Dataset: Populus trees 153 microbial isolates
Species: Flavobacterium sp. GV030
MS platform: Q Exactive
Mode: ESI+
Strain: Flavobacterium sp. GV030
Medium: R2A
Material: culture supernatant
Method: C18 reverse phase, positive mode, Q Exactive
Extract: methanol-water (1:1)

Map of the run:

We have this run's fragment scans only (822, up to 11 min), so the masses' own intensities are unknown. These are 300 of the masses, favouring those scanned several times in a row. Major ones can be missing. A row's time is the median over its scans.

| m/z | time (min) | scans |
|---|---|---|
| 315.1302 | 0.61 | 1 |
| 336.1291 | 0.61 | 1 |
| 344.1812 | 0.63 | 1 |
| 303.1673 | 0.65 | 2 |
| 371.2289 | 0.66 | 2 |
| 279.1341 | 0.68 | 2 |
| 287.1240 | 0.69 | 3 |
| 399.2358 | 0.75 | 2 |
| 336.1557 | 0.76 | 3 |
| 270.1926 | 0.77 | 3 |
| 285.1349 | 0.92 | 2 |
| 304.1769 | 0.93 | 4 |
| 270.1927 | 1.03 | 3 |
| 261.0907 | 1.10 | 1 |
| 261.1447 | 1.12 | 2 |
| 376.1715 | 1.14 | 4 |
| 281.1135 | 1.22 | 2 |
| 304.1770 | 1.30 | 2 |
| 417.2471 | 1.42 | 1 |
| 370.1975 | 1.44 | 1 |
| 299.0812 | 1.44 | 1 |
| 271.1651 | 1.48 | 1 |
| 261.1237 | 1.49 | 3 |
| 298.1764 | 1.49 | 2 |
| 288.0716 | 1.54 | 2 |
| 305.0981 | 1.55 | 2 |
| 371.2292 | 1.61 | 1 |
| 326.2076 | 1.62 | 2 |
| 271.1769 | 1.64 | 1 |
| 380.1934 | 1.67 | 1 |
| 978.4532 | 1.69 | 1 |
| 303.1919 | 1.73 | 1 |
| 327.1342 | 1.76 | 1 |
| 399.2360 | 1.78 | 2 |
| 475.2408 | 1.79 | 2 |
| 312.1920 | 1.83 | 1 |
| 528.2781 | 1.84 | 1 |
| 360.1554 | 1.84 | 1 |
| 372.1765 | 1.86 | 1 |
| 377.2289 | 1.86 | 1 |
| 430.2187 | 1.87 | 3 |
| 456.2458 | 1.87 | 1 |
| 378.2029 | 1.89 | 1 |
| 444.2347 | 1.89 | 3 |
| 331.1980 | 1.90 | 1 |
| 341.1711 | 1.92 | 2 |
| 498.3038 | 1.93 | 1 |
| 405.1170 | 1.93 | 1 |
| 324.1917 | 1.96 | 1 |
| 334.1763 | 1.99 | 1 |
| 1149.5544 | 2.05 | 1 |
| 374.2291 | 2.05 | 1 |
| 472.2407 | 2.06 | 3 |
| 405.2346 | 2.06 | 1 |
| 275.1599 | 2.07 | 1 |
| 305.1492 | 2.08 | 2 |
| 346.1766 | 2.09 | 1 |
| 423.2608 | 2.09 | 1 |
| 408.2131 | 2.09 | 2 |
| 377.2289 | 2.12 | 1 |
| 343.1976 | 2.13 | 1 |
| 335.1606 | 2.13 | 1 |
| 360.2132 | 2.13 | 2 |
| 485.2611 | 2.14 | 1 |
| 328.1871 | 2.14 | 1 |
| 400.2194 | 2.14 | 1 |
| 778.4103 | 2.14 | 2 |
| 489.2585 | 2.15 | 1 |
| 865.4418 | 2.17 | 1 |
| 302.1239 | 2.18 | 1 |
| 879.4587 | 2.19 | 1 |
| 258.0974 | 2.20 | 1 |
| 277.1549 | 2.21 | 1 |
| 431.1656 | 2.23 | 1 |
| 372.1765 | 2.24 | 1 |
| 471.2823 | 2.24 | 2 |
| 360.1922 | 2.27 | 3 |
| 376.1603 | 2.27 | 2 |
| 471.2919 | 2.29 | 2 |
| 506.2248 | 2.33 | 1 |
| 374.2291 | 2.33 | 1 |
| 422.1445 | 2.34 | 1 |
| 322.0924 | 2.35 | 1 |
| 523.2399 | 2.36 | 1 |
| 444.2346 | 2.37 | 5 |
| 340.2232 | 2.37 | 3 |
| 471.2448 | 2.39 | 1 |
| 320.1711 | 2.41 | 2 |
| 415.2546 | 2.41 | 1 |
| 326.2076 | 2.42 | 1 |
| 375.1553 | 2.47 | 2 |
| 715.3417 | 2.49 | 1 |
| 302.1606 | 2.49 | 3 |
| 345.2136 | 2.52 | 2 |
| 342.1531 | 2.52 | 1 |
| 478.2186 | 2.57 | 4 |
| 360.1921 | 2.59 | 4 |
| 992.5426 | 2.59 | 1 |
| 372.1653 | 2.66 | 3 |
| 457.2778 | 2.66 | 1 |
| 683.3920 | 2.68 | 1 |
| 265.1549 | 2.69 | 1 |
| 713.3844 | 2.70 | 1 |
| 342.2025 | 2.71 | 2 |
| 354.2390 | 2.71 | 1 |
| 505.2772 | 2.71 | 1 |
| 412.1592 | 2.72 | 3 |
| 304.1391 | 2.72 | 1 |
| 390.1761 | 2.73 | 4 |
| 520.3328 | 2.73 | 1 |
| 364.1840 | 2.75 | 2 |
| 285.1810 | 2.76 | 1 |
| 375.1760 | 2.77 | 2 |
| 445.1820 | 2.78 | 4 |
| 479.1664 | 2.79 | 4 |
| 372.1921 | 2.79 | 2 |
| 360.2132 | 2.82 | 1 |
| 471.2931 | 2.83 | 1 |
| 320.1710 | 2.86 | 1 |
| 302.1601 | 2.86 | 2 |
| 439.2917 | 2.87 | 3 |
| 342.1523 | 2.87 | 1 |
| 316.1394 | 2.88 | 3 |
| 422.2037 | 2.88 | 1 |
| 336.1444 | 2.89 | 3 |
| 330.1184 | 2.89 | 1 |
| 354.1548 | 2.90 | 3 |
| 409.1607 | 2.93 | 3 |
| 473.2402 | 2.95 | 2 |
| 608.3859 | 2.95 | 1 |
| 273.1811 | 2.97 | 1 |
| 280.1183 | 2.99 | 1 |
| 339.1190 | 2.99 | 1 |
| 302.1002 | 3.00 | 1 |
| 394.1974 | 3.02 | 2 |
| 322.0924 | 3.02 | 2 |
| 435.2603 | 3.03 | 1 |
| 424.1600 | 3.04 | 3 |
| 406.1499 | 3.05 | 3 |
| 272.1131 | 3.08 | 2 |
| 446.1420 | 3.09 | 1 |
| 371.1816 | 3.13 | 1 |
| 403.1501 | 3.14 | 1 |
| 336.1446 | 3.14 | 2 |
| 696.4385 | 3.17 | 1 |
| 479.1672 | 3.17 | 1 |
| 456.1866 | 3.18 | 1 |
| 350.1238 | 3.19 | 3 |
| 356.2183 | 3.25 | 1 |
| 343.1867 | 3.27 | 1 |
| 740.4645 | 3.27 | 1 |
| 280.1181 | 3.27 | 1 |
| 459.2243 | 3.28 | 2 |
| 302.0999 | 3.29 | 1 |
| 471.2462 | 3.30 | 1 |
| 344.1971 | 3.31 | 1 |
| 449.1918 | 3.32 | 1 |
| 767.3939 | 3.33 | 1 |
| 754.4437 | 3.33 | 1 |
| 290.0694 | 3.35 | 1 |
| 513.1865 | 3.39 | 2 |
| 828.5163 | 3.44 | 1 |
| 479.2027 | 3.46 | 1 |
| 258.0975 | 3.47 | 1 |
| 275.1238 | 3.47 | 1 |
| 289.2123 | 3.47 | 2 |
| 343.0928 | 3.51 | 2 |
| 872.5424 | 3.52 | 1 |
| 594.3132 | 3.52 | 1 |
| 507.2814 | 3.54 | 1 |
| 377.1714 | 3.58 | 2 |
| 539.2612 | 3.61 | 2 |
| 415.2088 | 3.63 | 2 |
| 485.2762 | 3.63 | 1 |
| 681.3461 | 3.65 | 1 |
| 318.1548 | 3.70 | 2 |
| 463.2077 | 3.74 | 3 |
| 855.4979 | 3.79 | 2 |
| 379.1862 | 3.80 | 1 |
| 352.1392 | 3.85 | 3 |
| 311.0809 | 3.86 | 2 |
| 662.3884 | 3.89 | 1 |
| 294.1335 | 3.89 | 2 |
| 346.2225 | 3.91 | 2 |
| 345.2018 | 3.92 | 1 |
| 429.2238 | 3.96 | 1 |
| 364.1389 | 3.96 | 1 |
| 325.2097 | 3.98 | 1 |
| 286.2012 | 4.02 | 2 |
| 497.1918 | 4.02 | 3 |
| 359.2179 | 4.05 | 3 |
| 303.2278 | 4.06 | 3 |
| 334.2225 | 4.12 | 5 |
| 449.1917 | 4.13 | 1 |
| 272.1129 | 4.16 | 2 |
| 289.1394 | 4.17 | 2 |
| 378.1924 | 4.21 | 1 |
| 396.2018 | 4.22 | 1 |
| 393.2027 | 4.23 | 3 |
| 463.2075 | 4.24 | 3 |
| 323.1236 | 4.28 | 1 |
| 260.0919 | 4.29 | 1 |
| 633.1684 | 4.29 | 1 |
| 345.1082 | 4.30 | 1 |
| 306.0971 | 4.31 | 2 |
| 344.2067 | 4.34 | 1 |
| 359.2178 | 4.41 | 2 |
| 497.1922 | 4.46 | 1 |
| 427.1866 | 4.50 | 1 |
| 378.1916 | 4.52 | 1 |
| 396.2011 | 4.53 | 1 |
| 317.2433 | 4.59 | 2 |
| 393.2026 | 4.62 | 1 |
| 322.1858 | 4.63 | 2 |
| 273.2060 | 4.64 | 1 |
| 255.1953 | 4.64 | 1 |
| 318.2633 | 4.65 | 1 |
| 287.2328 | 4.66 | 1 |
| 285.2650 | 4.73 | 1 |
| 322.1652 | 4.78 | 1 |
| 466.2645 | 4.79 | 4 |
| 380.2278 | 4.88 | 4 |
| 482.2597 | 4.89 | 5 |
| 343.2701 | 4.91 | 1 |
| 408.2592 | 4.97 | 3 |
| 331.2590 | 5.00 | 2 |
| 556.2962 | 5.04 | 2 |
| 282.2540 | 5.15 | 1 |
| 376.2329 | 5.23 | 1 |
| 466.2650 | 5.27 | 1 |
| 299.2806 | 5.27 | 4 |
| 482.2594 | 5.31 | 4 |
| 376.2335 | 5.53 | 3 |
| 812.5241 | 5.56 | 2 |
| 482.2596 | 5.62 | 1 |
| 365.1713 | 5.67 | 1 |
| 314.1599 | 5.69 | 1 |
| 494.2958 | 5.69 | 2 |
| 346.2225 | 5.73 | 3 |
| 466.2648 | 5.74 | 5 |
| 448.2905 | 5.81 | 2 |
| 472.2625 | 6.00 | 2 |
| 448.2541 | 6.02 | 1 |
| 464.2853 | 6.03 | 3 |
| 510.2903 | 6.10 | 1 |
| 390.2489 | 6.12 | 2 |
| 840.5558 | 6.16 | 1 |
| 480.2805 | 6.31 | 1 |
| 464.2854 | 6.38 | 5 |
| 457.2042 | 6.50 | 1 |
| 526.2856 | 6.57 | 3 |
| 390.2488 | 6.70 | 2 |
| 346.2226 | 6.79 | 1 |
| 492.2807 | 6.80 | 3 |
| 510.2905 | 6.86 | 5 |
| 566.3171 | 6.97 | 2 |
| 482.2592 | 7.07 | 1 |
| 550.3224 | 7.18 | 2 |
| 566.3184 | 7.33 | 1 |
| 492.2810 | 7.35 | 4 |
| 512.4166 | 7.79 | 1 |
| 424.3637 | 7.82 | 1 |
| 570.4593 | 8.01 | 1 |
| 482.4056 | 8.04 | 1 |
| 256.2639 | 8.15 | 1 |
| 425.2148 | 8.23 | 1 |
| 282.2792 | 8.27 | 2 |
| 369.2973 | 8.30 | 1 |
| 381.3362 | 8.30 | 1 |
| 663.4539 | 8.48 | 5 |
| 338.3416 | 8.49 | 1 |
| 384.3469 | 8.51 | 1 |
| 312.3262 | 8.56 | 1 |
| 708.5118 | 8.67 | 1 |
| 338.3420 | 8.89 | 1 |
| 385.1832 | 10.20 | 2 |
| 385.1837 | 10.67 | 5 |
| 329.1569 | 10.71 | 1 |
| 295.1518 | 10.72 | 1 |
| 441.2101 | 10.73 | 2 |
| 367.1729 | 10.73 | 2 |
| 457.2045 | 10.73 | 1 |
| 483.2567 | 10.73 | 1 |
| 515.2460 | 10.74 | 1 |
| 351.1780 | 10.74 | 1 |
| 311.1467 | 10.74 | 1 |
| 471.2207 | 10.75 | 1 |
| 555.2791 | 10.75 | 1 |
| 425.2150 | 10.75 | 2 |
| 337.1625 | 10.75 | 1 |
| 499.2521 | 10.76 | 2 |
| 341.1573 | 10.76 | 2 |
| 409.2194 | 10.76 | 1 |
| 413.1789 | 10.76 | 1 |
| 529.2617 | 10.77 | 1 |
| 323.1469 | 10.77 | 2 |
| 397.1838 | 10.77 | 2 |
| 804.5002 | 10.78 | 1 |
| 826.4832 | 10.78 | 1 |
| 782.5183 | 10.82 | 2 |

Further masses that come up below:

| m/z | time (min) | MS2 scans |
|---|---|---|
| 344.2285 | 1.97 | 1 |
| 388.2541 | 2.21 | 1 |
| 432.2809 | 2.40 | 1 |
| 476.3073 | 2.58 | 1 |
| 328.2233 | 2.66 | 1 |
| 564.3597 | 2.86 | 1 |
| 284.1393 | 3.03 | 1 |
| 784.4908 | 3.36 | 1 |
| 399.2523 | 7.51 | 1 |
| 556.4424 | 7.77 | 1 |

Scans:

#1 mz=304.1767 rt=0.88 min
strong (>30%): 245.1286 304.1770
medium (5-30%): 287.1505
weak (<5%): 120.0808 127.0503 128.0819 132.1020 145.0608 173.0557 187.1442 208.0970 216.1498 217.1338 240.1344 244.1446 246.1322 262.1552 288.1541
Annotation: [M+H]+ of C15H21N5O2; a weak lead is N=C(N)NCCCC1NC(=O)C(Cc2ccccc2)NC1=O or something close to it. Confidence 0.65.
Peak formulas, by exact mass: 187.1442 = C9H19N2O2+; 217.1338 = C13H17N2O+ loss of C2H5N3O; 244.1446 = C14H18N3O+ loss of CH4N2O; 245.1286 = C14H17N2O2+ loss of CH5N3; 287.1505 = C15H19N4O2+ loss of NH3; 304.1770 = C15H22N5O2+ precursor

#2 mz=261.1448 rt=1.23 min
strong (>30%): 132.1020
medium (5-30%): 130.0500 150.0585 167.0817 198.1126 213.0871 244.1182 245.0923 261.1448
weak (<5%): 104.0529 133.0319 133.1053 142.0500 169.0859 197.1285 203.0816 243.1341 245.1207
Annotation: Likely gamma-Glutamylleucine, CC(C)CC(NC(=O)CCC(N)C(=O)O)C(=O)O or a close isomer (C11H20N2O5, [M+H]+). Confidence 0.73. Likely class: Carboxylic acids and derivatives.
Structure candidates for C11H20N2O5 [M+H]+, most likely first: gamma-Glutamylleucine, CC(C)CC(NC(=O)CCC(N)C(=O)O)C(=O)O: 0.28; gamma-Glu-Ile, CCC(C)C(NC(=O)CCC(N)C(=O)O)C(=O)O: 0.09; none of these: 0.63
Peak formulas, by exact mass: 130.0500 = C5H8NO3+; 132.1020 = C6H14NO2+; 167.0817 = C8H11N2O2+; 198.1126 = C10H16NO3+ loss of CH5NO2; 213.0871 = C9H13N2O4+; 244.1182 = C11H18NO5+ loss of NH3; 261.1448 = C11H21N2O5+ precursor

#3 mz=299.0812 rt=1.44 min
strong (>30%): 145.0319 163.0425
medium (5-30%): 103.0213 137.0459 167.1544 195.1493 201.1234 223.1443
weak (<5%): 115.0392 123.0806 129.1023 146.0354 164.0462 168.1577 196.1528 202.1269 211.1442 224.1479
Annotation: [M+H]+ of C11H14N4O4S; a weak lead is 5'-Methylthioinosine, CSCC1OC(n2cnc3c(=O)[nH]cnc32)C(O)C1O or something close to it. Confidence 0.64.
Structure candidates for C11H14N4O4S [M+H]+, most likely first: 5'-Methylthioinosine, CSCC1OC(n2cnc3c(=O)[nH]cnc32)C(O)C1O: 0.26; CSC1OC(Cn2cnc3c(=O)[nH]cnc32)C(O)C1O: 0.04; CSC1C(O)C(CO)OC1n1cnc2c(=O)[nH]cnc21: 0.03; none of these: 0.67
Peak formulas, by exact mass: 103.0213 = C4H7OS+; 137.0459 = C5H5N4O+; 145.0319 = C6H9O2S+; 163.0425 = C6H11O3S+

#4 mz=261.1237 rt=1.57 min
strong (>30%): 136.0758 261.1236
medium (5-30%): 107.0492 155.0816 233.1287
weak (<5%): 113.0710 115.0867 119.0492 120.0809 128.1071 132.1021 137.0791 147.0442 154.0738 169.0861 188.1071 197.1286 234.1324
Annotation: Formula C14H16N2O3, ion [M+H]+. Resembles cyclo(tyrosyl-prolyl) (O=C1C(Cc2ccc(O)cc2)N=C(O)C2CCCN12) but not peak for peak; possibly an isomer. Compound class: Organic acids and derivatives / Carboxylic acids and derivatives.
Peak formulas, by exact mass: 107.0492 = C7H7O+; 113.0710 = C5H9N2O+; 119.0492 = C8H7O+; 136.0758 = C8H10NO+; 147.0442 = C9H7O2+; 155.0816 = C7H11N2O2+; 188.1071 = C12H14NO+ loss of C2H3NO2; 233.1287 = C13H17N2O2+ loss of CO; 261.1236 = C14H17N2O3+ precursor

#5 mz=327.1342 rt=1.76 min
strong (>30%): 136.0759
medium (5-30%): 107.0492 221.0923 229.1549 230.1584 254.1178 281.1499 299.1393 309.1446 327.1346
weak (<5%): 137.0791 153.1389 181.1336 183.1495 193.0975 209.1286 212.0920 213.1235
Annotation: [M+H]+ of C18H18N2O4; a weak lead is O=C1NC(Cc2ccc(O)cc2)C(=O)NC1Cc1ccc(O)cc1 or something close to it. Confidence 0.66.
Peak formulas, by exact mass: 107.0492 = C7H7O+; 136.0759 = C8H10NO+; 221.0923 = C11H13N2O3+; 254.1178 = C16H16NO2+ loss of C2H3NO2; 299.1393 = C17H19N2O3+ loss of CO; 327.1346 = C18H19N2O4+ precursor

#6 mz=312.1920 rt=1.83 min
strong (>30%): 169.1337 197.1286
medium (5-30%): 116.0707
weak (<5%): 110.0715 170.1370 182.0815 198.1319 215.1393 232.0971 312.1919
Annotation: [M+H]+ of C15H25N3O4; a weak lead is Pro-Val-Pro, CC(C)C(NC(=O)C1CCCN1)C(=O)N1CCCC1C(=O)O or something close to it. Confidence 0.52. Likely class: Carboxylic acids and derivatives.
Structure candidates for C15H25N3O4 [M+H]+, most likely first: Pro-Val-Pro, CC(C)C(NC(=O)C1CCCN1)C(=O)N1CCCC1C(=O)O: 0.30; Val-pro-pro, CC(C)C(N)C(=O)N1CCCC1C(=O)N1CCCC1C(=O)O: 0.11; none of these: 0.59
Peak formulas, by exact mass: 116.0707 = C5H10NO2+; 169.1337 = C9H17N2O+; 197.1286 = C10H17N2O2+; 312.1919 = C15H26N3O4+ precursor

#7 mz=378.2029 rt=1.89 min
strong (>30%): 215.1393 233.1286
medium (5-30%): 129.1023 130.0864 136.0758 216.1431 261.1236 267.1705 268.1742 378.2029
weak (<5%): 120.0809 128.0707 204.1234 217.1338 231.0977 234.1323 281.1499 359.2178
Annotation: Likely Tyr-Pro-Val, CC(C)C(NC(=O)C1CCCN1C(=O)C(N)Cc1ccc(O)cc1)C(=O)O or a close isomer (C19H27N3O5, [M+H]+). Confidence 0.70.
Peak formulas, by exact mass: 129.1023 = C6H13N2O+; 130.0864 = C6H12NO2+; 136.0758 = C8H10NO+; 215.1393 = C10H19N2O3+; 217.1338 = C13H17N2O+; 233.1286 = C13H17N2O2+; 261.1236 = C14H17N2O3+; 267.1705 = C14H23N2O3+; 378.2029 = C19H28N3O5+ precursor

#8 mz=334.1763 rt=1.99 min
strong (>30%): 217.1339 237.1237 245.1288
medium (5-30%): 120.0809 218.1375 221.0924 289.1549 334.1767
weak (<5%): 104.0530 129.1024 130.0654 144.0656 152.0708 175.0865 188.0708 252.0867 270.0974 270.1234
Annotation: [M+H]+ of C17H23N3O4; a weak lead is Pro-Phe-Ala, CC(NC(=O)C(Cc1ccccc1)NC(=O)C1CCCN1)C(=O)O or something close to it. Confidence 0.52.
Structure candidates for C17H23N3O4 [M+H]+, most likely first: Pro-Phe-Ala, CC(NC(=O)C(Cc1ccccc1)NC(=O)C1CCCN1)C(=O)O: 0.41; none of these: 0.59
Peak formulas, by exact mass: 120.0809 = C8H10N+; 217.1339 = C13H17N2O+; 221.0924 = C11H13N2O3+; 237.1237 = C12H17N2O3+ loss of C5H7NO; 245.1288 = C14H17N2O2+ loss of C3H7NO2; 289.1549 = C16H21N2O3+ loss of CH3NO; 334.1767 = C17H24N3O4+ precursor

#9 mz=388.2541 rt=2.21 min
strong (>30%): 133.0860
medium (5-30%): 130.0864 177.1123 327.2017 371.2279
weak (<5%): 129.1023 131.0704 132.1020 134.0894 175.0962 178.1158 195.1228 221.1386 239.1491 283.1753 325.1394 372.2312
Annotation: [M+NH4]+ of C16H34O9: Octaethylene glycol, OCCOCCOCCOCCOCCOCCOCCOCCO. Confidence 0.91. Likely class: Organooxygen compounds.
Structure candidates for C16H34O9 [M+NH4]+, most likely first: Octaethylene glycol, OCCOCCOCCOCCOCCOCCOCCOCCO: 0.91; none of these: 0.09
Peak formulas, by exact mass: 133.0860 = C6H13O3+ (*CCOCCOCCO); 177.1123 = C8H17O4+ (*CCOCCOCCOCCO); 283.1753 = C12H27O7+ (*OCCOCCOCCOCCOCCOCCO); 327.2017 = C14H31O8+ (*OCCOCCOCCOCCOCCOCCOCCO); 371.2279 = C16H35O9+ loss of NH3

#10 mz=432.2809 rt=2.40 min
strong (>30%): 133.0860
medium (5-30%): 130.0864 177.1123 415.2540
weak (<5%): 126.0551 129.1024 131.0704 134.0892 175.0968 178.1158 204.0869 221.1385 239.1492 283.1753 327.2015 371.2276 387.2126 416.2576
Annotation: [M+NH4]+ of C18H38O10: Nonaethylene glycol, OCCOCCOCCOCCOCCOCCOCCOCCOCCO. Confidence 0.91.
Structure candidates for C18H38O10 [M+NH4]+, most likely first: Nonaethylene glycol, OCCOCCOCCOCCOCCOCCOCCOCCOCCO: 0.91; none of these: 0.09
Peak formulas, by exact mass: 133.0860 = C6H13O3+ (*CCOCCOCCO); 177.1123 = C8H17O4+ (*CCOCCOCCOCCO); 221.1385 = C10H21O5+ (*CCOCCOCCOCCOCCO); 415.2540 = C18H39O10+ loss of NH3

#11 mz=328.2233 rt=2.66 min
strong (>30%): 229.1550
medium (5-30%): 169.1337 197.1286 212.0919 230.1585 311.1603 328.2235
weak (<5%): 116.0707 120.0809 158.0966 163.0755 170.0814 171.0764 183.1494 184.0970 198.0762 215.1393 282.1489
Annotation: [M+H]+ of C16H29N3O4; a weak lead is Diprotin B, CC(C)CC(NC(=O)C1CCCN1C(=O)C(N)C(C)C)C(=O)O or something close to it. Confidence 0.52.
Structure candidates for C16H29N3O4 [M+H]+, most likely first: Diprotin B, CC(C)CC(NC(=O)C1CCCN1C(=O)C(N)C(C)C)C(=O)O: 0.38; CCC(C)C(NC(=O)C1CCCN1C(=O)C(N)C(C)C)C(=O)O: 0.31; none of these: 0.31
Peak formulas, by exact mass: 169.1337 = C9H17N2O+; 184.0970 = C9H14NO3+; 197.1286 = C10H17N2O2+; 212.0919 = C10H14NO4+; 229.1550 = C11H21N2O3+ loss of C5H9NO; 328.2235 = C16H30N3O4+ precursor

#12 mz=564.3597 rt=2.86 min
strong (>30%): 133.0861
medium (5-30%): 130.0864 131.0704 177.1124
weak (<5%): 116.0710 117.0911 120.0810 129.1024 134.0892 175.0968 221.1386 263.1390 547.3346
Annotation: [M+NH4]+ of C24H50O13: dodecaethylene glycol, OCCOCCOCCOCCOCCOCCOCCOCCOCCOCCOCCOCCO. Confidence 0.91. Likely class: Organooxygen compounds.
Structure candidates for C24H50O13 [M+NH4]+, most likely first: dodecaethylene glycol, OCCOCCOCCOCCOCCOCCOCCOCCOCCOCCOCCOCCO: 0.91; none of these: 0.09
Peak formulas, by exact mass: 131.0704 = C6H11O3+; 133.0861 = C6H13O3+ (*CCOCCOCCO); 177.1124 = C8H17O4+ (*CCOCCOCCOCCO)

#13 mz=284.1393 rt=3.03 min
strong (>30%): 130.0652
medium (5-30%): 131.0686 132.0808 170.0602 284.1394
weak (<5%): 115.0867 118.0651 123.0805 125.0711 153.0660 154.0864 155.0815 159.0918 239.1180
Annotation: Neutral formula C16H17N3O2 ([M+H]+); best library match cyclo(L-Trp-L-Pro), SMILES c1[nH]c2ccccc2c1CC1NC(=O)C2CCCN2C1=O.
Peak formulas, by exact mass: 115.0867 = C5H11N2O+; 118.0651 = C8H8N+ (*c1c[nH]c2ccccc12); 125.0711 = C6H9N2O+; 130.0652 = C9H8N+ indolylmethyl (quinolinium); 132.0808 = C9H10N+ (*Cc1c[nH]c2ccccc12); 153.0660 = C7H9N2O2+ (*C1NC(=O)C2CCCN2C1=O); 155.0815 = C7H11N2O2+ (*C1NC(=O)C2CCCN2C1=O); 159.0918 = C10H11N2+ tryptophan immonium; 170.0602 = C11H8NO+; 239.1180 = C15H15N2O+ loss of CH3NO; 284.1394 = C16H18N3O2+ precursor

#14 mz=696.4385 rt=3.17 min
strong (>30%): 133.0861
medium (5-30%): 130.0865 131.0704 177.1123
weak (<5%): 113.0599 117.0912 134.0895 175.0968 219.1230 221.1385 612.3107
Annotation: Tentatively HO-PEG15-OH, OCCOCCOCCOCCOCCOCCOCCOCCOCCOCCOCCOCCOCCOCCOCCO (C30H62O16, [M+NH4]+). Confidence 0.60. Likely class: Organooxygen compounds.
Structure candidates for C30H62O16 [M+NH4]+, most likely first: HO-PEG15-OH, OCCOCCOCCOCCOCCOCCOCCOCCOCCOCCOCCOCCOCCOCCOCCO: 0.60; none of these: 0.40
Peak formulas, by exact mass: 131.0704 = C6H11O3+; 133.0861 = C6H13O3+; 175.0968 = C8H15O4+; 177.1123 = C8H17O4+

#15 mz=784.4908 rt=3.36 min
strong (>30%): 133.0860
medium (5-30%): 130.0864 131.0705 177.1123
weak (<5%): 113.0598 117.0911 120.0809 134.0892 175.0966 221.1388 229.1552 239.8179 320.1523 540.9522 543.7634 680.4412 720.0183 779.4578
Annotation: Tentatively HO-PEG17-OH, OCCOCCOCCOCCOCCOCCOCCOCCOCCOCCOCCOCCOCCOCCOCCOCCOCCO (C34H70O18, [M+NH4]+). Confidence 0.56. Likely class: Organooxygen compounds.
Structure candidates for C34H70O18 [M+NH4]+, most likely first: HO-PEG17-OH, OCCOCCOCCOCCOCCOCCOCCOCCOCCOCCOCCOCCOCCOCCOCCOCCOCCO: 0.56; none of these: 0.44
Peak formulas, by exact mass: 131.0705 = C6H11O3+; 133.0860 = C6H13O3+; 175.0966 = C8H15O4+; 177.1123 = C8H17O4+

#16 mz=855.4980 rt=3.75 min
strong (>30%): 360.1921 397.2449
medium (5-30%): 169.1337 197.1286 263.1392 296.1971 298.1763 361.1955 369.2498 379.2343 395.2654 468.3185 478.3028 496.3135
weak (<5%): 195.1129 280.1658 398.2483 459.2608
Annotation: [M+H]+ of C43H66N8O10; a weak lead is CC(C)C(NC(=O)C(NC(=O)C1CCCN1C(=O)C(N)C(C)O)C(C)C)C(=O)NC(C(=O)N1CCCC1C(=O)N1CCCC1C(=O)NC(Cc1ccccc1)C(=O)O)C(C)C or something close to it. Confidence 0.63.
Peak formulas, by exact mass: 169.1337 = C9H17N2O+; 197.1286 = C10H17N2O2+; 263.1392 = C14H19N2O3+; 296.1971 = C15H26N3O3+; 298.1763 = C14H24N3O4+

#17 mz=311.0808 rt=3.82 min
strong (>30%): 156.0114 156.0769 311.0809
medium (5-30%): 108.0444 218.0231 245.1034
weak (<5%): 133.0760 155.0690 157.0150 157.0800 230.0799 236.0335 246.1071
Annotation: C12H14N4O4S, seen as [M+H]+. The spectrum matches Sulfadimethoxine, COc1cc(NS(=O)(=O)c2ccc(N)cc2)nc(OC)n1 (MSI level 2).
Peak formulas, by exact mass: 108.0444 = C6H6NO+; 156.0114 = C6H6NO2S+ (*S(=O)(=O)c1ccc(N)cc1); 156.0769 = C6H10N3O2+ (*Nc1cc(OC)nc(OC)n1); 218.0231 = C6H8N3O4S+ (*S(=O)(=O)Nc1cc(OC)nc(OC)n1); 245.1034 = C12H13N4O2+ loss of H2O2S; 311.0809 = C12H15N4O4S+ precursor

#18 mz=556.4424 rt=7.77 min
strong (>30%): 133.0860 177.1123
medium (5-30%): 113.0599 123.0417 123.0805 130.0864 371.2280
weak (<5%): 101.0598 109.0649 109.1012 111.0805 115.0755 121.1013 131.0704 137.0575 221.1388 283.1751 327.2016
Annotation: [M+NH4]+ of C28H58O9; a weak lead is Octaethylene glycol monododecyl ether, CCCCCCCCCCCCOCCOCCOCCOCCOCCOCCOCCOCCO or something close to it. Confidence 0.65. Likely class: Organooxygen compounds.
Peak formulas, by exact mass: 109.1012 = C8H13+; 111.0805 = C7H11O+; 113.0599 = C6H9O2+; 123.0805 = C8H11O+; 131.0704 = C6H11O3+; 133.0860 = C6H13O3+; 177.1123 = C8H17O4+; 371.2280 = C16H35O9+

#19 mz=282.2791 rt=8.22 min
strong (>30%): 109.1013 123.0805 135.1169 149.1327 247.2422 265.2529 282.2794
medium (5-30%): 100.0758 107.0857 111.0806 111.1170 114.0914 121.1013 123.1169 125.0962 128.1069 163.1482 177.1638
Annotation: Tentatively the lipid FA 18:1 amide (C18H35NO, [M+H]+). Confidence 0.55.
Peak formulas, by exact mass: 100.0758 = C5H10NO+; 107.0857 = C8H11+; 109.1013 = C8H13+; 111.0806 = C7H11O+; 111.1170 = C8H15+; 114.0914 = C6H12NO+; 121.1013 = C9H13+; 123.0805 = C8H11O+; 123.1169 = C9H15+; 125.0962 = C8H13O+; 128.1069 = C7H14NO+; 135.1169 = C10H15+; 149.1327 = C11H17+; 247.2422 = C18H31+ loss of H2O + NH3; 265.2529 = C18H33O+ loss of NH3; 282.2794 = C18H36NO+ precursor

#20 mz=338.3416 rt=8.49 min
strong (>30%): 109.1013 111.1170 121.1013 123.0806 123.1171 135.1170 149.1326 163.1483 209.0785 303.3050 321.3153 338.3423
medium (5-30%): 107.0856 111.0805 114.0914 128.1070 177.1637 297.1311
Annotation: Tentatively the lipid FA 22:1 amide (C22H43NO, [M+H]+). Confidence 0.57.
Peak formulas, by exact mass: 107.0856 = C8H11+; 109.1013 = C8H13+; 111.0805 = C7H11O+; 111.1170 = C8H15+; 114.0914 = C6H12NO+; 121.1013 = C9H13+; 123.0806 = C8H11O+; 123.1171 = C9H15+; 128.1070 = C7H14NO+; 135.1170 = C10H15+; 149.1326 = C11H17+; 163.1483 = C12H19+; 177.1637 = C13H21+; 303.3050 = C22H39+ loss of H2O + NH3; 321.3153 = C22H41O+ loss of NH3; 338.3423 = C22H44NO+ precursor

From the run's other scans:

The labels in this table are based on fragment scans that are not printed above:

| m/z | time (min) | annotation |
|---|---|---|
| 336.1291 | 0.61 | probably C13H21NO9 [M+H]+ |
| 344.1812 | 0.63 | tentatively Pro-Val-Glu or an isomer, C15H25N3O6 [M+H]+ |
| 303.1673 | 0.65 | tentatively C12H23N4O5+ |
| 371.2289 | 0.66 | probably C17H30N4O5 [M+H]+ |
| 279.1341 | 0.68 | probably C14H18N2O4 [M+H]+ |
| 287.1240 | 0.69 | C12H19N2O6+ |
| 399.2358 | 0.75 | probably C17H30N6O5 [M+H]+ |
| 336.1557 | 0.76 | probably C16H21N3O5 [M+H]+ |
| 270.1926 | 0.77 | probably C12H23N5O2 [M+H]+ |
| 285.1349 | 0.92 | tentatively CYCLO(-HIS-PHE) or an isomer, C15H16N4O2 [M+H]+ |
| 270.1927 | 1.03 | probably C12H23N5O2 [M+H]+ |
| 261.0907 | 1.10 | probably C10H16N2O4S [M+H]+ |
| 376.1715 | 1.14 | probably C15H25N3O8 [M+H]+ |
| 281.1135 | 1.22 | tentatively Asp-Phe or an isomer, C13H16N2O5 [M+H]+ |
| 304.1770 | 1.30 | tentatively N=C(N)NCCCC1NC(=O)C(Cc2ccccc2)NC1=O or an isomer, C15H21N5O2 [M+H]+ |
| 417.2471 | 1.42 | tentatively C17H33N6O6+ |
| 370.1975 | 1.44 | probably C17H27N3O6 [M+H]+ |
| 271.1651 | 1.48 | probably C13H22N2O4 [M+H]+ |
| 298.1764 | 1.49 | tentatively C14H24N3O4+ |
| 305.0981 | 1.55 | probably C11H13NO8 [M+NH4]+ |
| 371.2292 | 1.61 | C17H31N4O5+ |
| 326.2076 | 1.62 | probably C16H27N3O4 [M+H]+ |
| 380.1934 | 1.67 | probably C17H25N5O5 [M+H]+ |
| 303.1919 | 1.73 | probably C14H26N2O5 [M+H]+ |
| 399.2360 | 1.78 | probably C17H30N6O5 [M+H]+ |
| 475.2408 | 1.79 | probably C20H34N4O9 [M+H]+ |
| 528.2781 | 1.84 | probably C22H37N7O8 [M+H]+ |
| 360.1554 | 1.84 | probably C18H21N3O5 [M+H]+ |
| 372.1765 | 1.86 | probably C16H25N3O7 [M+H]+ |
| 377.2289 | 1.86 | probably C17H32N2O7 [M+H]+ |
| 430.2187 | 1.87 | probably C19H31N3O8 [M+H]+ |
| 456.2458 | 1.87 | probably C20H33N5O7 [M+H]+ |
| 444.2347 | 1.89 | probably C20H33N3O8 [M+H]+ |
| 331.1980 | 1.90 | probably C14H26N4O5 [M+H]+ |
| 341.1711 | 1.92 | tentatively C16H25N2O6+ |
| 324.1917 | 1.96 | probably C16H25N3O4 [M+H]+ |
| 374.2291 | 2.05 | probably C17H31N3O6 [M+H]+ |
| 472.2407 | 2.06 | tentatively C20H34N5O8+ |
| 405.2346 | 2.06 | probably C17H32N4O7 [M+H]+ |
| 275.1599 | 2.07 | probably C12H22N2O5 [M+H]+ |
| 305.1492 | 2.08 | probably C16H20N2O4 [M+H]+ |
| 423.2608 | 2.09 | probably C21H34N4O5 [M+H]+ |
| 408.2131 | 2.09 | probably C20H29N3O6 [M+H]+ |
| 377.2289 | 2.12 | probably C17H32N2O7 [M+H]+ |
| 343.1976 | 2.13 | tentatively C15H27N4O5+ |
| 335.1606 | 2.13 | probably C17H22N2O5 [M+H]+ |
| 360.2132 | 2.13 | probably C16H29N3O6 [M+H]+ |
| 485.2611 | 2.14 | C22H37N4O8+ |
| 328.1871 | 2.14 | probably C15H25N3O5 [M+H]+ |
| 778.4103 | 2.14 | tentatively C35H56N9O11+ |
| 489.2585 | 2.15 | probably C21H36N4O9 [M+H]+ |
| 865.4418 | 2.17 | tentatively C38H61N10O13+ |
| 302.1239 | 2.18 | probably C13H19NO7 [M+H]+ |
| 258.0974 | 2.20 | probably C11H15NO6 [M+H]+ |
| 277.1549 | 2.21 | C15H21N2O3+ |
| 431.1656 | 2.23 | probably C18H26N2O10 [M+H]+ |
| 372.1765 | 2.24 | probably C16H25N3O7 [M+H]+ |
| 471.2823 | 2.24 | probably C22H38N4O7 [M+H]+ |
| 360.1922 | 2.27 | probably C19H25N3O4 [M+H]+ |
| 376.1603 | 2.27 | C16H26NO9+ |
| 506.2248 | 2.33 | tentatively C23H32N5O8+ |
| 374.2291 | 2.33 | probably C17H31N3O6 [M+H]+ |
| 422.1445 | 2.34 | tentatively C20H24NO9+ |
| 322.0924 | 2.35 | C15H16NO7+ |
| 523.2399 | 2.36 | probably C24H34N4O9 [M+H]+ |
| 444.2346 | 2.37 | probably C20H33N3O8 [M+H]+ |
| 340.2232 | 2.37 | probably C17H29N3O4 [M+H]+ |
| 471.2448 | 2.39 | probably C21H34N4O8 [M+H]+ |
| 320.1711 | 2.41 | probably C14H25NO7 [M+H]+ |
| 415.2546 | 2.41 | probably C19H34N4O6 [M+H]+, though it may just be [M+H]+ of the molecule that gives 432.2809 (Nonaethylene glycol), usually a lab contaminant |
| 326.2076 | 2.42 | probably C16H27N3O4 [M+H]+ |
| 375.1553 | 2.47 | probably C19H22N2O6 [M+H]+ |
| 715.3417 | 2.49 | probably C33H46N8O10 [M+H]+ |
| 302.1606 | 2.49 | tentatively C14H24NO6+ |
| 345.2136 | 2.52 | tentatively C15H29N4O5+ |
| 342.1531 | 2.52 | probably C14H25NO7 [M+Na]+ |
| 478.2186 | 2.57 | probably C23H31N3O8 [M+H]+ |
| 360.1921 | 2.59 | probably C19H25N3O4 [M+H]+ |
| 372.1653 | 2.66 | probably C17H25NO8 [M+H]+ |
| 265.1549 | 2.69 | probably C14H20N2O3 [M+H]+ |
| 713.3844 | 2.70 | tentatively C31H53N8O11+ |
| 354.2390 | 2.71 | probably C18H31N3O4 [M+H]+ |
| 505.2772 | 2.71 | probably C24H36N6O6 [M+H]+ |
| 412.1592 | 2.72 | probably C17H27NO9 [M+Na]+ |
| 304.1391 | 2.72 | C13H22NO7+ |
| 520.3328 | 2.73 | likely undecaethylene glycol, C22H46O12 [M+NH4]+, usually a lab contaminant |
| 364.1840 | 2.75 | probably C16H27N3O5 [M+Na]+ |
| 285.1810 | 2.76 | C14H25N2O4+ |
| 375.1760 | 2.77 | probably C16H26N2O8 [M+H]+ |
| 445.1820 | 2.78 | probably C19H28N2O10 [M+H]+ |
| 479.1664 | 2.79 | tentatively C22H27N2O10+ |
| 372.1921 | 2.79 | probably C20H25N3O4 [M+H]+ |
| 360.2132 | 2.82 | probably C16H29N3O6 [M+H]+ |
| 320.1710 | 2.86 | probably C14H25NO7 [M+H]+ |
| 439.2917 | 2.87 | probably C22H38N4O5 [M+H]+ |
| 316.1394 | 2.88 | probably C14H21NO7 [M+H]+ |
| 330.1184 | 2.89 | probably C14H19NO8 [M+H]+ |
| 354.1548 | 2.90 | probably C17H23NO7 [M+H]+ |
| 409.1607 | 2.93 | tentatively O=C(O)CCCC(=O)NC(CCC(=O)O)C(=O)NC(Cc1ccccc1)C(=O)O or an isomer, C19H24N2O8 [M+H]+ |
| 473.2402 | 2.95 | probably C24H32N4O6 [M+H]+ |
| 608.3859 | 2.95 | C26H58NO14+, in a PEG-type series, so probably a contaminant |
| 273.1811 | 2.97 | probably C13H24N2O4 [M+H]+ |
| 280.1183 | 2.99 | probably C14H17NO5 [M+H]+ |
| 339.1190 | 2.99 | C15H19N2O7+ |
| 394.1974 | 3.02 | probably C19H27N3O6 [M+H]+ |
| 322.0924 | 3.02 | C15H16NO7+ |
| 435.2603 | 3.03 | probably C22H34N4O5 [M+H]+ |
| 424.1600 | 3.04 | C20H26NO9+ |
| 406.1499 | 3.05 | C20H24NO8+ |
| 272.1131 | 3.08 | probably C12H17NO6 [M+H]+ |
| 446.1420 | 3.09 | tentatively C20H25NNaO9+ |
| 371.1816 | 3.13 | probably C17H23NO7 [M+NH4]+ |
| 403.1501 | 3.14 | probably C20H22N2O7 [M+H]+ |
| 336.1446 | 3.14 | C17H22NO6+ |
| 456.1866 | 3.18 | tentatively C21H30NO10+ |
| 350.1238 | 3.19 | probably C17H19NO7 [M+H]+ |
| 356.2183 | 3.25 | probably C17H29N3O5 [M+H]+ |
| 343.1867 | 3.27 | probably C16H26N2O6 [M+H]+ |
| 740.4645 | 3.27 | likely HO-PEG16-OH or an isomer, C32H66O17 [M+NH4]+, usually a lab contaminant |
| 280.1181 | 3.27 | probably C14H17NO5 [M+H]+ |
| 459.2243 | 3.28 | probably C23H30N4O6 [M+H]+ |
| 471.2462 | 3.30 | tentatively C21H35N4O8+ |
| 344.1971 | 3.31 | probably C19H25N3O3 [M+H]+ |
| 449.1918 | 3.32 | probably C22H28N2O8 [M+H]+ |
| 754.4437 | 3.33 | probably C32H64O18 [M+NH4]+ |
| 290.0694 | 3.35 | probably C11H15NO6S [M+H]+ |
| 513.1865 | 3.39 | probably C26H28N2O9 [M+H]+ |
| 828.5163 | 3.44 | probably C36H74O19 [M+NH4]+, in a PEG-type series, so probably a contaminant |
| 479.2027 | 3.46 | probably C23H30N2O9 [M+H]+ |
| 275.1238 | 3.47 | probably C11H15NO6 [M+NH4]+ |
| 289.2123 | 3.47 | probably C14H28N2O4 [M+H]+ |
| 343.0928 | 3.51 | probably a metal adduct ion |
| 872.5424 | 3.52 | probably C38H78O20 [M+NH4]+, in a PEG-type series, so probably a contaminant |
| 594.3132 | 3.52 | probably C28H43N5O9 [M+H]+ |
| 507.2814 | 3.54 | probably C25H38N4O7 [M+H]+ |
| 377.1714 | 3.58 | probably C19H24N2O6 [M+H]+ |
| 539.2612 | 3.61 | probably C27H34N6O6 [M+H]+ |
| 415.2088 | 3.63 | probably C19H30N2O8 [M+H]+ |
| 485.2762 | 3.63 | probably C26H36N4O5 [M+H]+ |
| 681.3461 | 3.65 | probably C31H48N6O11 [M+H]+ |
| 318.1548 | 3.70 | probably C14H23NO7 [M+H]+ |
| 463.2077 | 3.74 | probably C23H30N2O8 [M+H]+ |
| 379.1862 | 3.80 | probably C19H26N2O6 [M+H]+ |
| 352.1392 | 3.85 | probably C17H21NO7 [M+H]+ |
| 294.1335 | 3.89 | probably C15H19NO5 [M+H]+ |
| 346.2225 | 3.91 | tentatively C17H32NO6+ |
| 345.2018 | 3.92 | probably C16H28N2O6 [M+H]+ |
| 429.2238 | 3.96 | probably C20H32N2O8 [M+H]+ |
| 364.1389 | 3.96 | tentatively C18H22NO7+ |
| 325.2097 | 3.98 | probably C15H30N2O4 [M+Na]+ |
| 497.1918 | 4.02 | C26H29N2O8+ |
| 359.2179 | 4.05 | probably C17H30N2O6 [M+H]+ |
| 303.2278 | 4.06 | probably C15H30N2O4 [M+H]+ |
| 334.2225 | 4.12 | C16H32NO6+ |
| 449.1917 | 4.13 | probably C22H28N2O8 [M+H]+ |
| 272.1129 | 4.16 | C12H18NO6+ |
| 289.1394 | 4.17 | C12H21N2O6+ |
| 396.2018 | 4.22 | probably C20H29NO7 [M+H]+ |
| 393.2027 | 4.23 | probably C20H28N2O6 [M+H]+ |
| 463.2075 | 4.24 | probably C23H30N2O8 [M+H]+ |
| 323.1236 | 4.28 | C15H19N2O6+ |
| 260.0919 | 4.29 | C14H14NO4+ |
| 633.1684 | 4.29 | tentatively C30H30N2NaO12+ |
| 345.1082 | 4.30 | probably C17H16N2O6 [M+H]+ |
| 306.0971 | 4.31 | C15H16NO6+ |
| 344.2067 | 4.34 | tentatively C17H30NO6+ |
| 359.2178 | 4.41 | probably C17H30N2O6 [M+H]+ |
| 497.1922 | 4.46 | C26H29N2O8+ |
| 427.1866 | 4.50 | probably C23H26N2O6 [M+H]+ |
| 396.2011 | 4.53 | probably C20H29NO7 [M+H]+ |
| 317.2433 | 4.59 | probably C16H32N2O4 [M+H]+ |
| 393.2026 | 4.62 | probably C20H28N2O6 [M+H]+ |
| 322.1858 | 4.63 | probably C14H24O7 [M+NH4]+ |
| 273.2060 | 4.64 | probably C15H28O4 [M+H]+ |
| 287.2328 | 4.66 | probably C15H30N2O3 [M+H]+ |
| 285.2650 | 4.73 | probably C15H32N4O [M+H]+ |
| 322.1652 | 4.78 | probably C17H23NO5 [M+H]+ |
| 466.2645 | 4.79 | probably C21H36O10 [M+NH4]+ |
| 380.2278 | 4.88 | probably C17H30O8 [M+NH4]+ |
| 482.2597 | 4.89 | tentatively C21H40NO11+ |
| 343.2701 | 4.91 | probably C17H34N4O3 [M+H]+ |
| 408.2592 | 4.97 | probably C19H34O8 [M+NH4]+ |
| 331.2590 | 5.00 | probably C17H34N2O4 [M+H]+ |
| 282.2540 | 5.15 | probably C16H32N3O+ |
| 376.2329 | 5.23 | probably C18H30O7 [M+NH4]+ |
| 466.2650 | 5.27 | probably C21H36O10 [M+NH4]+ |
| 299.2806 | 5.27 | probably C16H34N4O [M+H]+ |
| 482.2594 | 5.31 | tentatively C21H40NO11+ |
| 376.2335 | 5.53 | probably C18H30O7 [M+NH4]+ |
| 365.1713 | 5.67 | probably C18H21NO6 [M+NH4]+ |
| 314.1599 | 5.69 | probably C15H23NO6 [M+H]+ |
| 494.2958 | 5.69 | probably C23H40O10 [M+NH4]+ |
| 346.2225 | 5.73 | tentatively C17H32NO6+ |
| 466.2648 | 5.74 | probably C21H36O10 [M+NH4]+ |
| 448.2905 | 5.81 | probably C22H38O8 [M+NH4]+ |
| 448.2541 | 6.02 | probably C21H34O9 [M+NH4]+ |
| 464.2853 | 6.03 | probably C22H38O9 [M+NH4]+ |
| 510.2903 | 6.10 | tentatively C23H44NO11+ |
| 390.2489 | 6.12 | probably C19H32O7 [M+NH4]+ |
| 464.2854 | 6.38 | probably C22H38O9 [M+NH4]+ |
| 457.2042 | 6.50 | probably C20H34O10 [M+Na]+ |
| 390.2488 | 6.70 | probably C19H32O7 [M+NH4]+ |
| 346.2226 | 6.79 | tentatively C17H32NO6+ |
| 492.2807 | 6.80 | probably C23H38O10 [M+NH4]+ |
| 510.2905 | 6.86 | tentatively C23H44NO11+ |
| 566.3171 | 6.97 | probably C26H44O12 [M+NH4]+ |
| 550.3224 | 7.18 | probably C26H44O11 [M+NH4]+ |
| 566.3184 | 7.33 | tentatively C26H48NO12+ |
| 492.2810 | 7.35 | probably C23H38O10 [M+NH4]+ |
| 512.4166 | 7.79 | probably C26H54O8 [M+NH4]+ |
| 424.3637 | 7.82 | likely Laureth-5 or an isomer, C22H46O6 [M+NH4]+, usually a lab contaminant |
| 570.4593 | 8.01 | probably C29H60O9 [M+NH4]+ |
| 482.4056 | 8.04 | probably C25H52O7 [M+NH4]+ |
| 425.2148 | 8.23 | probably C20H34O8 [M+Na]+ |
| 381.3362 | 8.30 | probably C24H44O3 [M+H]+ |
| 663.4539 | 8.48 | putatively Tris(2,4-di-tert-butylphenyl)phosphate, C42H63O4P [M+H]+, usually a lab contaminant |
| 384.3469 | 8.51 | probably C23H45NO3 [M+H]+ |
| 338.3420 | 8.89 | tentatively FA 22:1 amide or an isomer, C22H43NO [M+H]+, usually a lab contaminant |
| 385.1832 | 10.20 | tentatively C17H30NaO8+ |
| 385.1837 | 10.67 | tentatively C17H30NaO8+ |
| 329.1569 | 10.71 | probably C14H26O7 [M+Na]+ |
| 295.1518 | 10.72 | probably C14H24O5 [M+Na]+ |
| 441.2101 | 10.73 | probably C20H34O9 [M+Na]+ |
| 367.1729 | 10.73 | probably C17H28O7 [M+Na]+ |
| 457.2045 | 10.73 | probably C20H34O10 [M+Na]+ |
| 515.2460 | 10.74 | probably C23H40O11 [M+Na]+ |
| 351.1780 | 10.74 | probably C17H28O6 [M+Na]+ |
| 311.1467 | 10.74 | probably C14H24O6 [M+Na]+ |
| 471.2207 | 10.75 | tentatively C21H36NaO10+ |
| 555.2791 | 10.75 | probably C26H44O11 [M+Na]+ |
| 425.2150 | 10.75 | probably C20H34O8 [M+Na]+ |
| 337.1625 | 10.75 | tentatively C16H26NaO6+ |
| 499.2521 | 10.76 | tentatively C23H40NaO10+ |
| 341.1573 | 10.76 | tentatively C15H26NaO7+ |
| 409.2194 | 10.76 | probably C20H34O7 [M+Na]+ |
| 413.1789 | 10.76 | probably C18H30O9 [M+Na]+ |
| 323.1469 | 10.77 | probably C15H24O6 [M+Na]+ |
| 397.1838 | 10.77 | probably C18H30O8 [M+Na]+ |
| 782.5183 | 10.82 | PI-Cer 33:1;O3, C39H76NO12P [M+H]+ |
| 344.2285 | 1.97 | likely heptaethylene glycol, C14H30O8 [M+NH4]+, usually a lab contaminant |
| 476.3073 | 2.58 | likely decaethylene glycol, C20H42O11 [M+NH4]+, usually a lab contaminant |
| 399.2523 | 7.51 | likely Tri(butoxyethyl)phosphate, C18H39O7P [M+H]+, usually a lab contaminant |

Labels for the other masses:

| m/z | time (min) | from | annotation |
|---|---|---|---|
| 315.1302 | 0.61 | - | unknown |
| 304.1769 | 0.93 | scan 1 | tentatively N=C(N)NCCCC1NC(=O)C(Cc2ccccc2)NC1=O or an isomer, C15H21N5O2 [M+H]+ |
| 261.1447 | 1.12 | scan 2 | likely gamma-Glutamylleucine or an isomer, C11H20N2O5 [M+H]+ |
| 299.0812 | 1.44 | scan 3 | tentatively 5'-Methylthioinosine or an isomer, C11H14N4O4S [M+H]+ |
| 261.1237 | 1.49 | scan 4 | tentatively cyclo(tyrosyl-prolyl) or an isomer, C14H16N2O3 [M+H]+ |
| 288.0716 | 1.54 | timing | probably [M+H]+ of the molecule that gives 305.0981 (C11H13NO8) |
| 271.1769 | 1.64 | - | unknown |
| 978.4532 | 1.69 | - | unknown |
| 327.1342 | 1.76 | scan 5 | tentatively O=C1NC(Cc2ccc(O)cc2)C(=O)NC1Cc1ccc(O)cc1 or an isomer, C18H18N2O4 [M+H]+ |
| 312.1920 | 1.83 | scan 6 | tentatively Pro-Val-Pro or an isomer, C15H25N3O4 [M+H]+ |
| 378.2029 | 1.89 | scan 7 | likely Tyr-Pro-Val or an isomer, C19H27N3O5 [M+H]+ |
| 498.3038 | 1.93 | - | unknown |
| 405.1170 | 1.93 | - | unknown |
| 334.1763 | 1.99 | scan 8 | tentatively Pro-Phe-Ala or an isomer, C17H23N3O4 [M+H]+ |
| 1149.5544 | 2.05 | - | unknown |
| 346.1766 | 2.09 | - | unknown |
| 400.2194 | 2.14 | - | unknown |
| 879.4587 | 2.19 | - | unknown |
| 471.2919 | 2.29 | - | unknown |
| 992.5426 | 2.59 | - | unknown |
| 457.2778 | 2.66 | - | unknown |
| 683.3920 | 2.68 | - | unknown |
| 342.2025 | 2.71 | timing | probably [M+H]+ of the molecule that gives 364.1840 (C16H27N3O5) |
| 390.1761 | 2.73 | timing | probably [M+H]+ of the molecule that gives 412.1592 (C17H27NO9) |
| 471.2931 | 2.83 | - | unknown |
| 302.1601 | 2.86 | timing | probably [M+H-H2O]+ of the molecule that gives 320.1710 (C14H25NO7) |
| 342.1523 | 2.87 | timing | probably [M+Na]+ of the molecule that gives 320.1710 (C14H25NO7) |
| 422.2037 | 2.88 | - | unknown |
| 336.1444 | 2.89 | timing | probably [M+H-H2O]+ of the molecule that gives 354.1548 (C17H23NO7) |
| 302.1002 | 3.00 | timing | probably [M+Na]+ of the molecule that gives 280.1183 (C14H17NO5) |
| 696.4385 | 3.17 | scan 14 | tentatively HO-PEG15-OH, C30H62O16 [M+NH4]+, usually a lab contaminant |
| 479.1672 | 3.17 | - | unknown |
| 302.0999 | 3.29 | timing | probably [M+Na]+ of the molecule that gives 280.1181 (C14H17NO5) |
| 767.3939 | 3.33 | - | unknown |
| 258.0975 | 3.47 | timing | probably [M+H]+ of the molecule that gives 275.1238 (C11H15NO6) |
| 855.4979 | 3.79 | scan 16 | tentatively CC(C)C(NC(=O)C(NC(=O)C1CCCN1C(=O)C(N)C(C)O)C(C)C)C(=O)NC(C(=O)N1CCCC1C(=O)N1CCCC1C(=O)NC(Cc1ccccc1)C(=O)O)C(C)C or an isomer, C43H66N8O10 [M+H]+ |
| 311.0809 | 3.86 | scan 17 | putatively Sulfadimethoxine, C12H14N4O4S [M+H]+, often an added standard |
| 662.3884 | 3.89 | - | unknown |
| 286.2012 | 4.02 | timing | probably [M+H-NH3]+ of the molecule that gives 303.2278 (C15H30N2O4) |
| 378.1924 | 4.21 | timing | probably [M+H-H2O]+ of the molecule that gives 396.2018 (C20H29NO7) |
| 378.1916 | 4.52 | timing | probably [M+H-H2O]+ of the molecule that gives 396.2011 (C20H29NO7) |
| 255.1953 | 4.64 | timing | probably [M+H-H2O]+ of the molecule that gives 273.2060 (C15H28O4) |
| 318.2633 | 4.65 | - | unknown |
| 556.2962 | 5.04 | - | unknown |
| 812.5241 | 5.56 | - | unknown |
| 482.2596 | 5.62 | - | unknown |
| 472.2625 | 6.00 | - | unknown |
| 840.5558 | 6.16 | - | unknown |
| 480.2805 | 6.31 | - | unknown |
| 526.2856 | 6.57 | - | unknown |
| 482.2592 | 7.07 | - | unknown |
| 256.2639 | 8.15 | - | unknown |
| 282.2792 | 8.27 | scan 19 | tentatively FA 18:1 amide, C18H35NO [M+H]+, usually a lab contaminant |
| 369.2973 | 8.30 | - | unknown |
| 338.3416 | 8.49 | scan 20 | tentatively FA 22:1 amide, C22H43NO [M+H]+, usually a lab contaminant |
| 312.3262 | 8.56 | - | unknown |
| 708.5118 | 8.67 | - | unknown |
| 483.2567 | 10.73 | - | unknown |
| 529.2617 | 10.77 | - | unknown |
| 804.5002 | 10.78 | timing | probably [M+Na]+ of the molecule that gives 782.5183 (PI-Cer 33:1;O3) |
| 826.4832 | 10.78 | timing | probably [M+2Na-H]+ of the molecule that gives 782.5183 (PI-Cer 33:1;O3) |
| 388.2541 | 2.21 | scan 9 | Octaethylene glycol, C16H34O9 [M+NH4]+, usually a lab contaminant |
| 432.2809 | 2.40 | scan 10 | Nonaethylene glycol, C18H38O10 [M+NH4]+, usually a lab contaminant |
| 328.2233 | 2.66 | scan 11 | tentatively Diprotin B or an isomer, C16H29N3O4 [M+H]+ |
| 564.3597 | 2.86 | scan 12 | dodecaethylene glycol, C24H50O13 [M+NH4]+, usually a lab contaminant |
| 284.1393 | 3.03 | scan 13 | putatively cyclo(L-Trp-L-Pro), C16H17N3O2 [M+H]+ |
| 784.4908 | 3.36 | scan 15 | tentatively HO-PEG17-OH, C34H70O18 [M+NH4]+, usually a lab contaminant |
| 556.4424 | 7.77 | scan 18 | tentatively Octaethylene glycol monododecyl ether or an isomer, C28H58O9 [M+NH4]+, usually a lab contaminant |

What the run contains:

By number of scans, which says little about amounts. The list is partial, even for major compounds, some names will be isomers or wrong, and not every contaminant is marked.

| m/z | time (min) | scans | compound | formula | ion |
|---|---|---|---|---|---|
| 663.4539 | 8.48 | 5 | putatively Tris(2,4-di-tert-butylphenyl)phosphate, usually a lab contaminant | C42H63O4P | [M+H]+ |
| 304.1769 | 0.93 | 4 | tentatively N=C(N)NCCCC1NC(=O)C(Cc2ccccc2)NC1=O or an isomer | C15H21N5O2 | [M+H]+ |
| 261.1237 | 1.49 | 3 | tentatively cyclo(tyrosyl-prolyl) or an isomer | C14H16N2O3 | [M+H]+ |
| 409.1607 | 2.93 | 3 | tentatively O=C(O)CCCC(=O)NC(CCC(=O)O)C(=O)NC(Cc1ccccc1)C(=O)O or an isomer | C19H24N2O8 | [M+H]+ |
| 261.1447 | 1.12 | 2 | likely gamma-Glutamylleucine or an isomer | C11H20N2O5 | [M+H]+ |
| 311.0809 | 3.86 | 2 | putatively Sulfadimethoxine, often an added standard | C12H14N4O4S | [M+H]+ |
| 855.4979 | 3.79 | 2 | tentatively CC(C)C(NC(=O)C(NC(=O)C1CCCN1C(=O)C(N)C(C)O)C(C)C)C(=O)NC(C(=O)N1CCCC1C(=O)N1CCCC1C(=O)NC(Cc1ccccc1)C(=O)O)C(C)C or an isomer | C43H66N8O10 | [M+H]+ |
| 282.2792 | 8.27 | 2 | tentatively FA 18:1 amide, usually a lab contaminant | C18H35NO | [M+H]+ |
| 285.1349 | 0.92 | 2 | tentatively CYCLO(-HIS-PHE) or an isomer | C15H16N4O2 | [M+H]+ |
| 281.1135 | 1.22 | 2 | tentatively Asp-Phe or an isomer | C13H16N2O5 | [M+H]+ |
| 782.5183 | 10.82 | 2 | PI-Cer 33:1;O3 | C39H76NO12P | [M+H]+ |
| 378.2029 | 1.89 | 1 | likely Tyr-Pro-Val or an isomer | C19H27N3O5 | [M+H]+ |
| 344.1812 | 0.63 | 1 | tentatively Pro-Val-Glu or an isomer | C15H25N3O6 | [M+H]+ |
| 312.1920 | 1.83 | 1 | tentatively Pro-Val-Pro or an isomer | C15H25N3O4 | [M+H]+ |
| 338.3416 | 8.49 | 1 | tentatively FA 22:1 amide, usually a lab contaminant | C22H43NO | [M+H]+ |
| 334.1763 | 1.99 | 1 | tentatively Pro-Phe-Ala or an isomer | C17H23N3O4 | [M+H]+ |
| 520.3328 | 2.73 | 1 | likely undecaethylene glycol, usually a lab contaminant | C22H46O12 | [M+NH4]+ |
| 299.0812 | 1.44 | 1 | tentatively 5'-Methylthioinosine or an isomer | C11H14N4O4S | [M+H]+ |
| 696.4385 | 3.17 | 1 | tentatively HO-PEG15-OH, usually a lab contaminant | C30H62O16 | [M+NH4]+ |
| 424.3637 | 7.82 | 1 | likely Laureth-5 or an isomer, usually a lab contaminant | C22H46O6 | [M+NH4]+ |
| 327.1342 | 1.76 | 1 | tentatively O=C1NC(Cc2ccc(O)cc2)C(=O)NC1Cc1ccc(O)cc1 or an isomer | C18H18N2O4 | [M+H]+ |
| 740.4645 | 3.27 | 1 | likely HO-PEG16-OH or an isomer, usually a lab contaminant | C32H66O17 | [M+NH4]+ |
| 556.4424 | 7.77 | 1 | tentatively Octaethylene glycol monododecyl ether or an isomer, usually a lab contaminant | C28H58O9 | [M+NH4]+ |
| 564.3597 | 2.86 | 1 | dodecaethylene glycol, usually a lab contaminant | C24H50O13 | [M+NH4]+ |
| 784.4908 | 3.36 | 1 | tentatively HO-PEG17-OH, usually a lab contaminant | C34H70O18 | [M+NH4]+ |
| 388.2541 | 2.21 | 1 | Octaethylene glycol, usually a lab contaminant | C16H34O9 | [M+NH4]+ |
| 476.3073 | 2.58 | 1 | likely decaethylene glycol, usually a lab contaminant | C20H42O11 | [M+NH4]+ |
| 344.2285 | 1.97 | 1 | likely heptaethylene glycol, usually a lab contaminant | C14H30O8 | [M+NH4]+ |
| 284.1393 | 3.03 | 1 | putatively cyclo(L-Trp-L-Pro) | C16H17N3O2 | [M+H]+ |
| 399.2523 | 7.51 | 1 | likely Tri(butoxyethyl)phosphate, usually a lab contaminant | C18H39O7P | [M+H]+ |
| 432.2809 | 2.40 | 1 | Nonaethylene glycol, usually a lab contaminant | C18H38O10 | [M+NH4]+ |
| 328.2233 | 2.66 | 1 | tentatively Diprotin B or an isomer | C16H29N3O4 | [M+H]+ |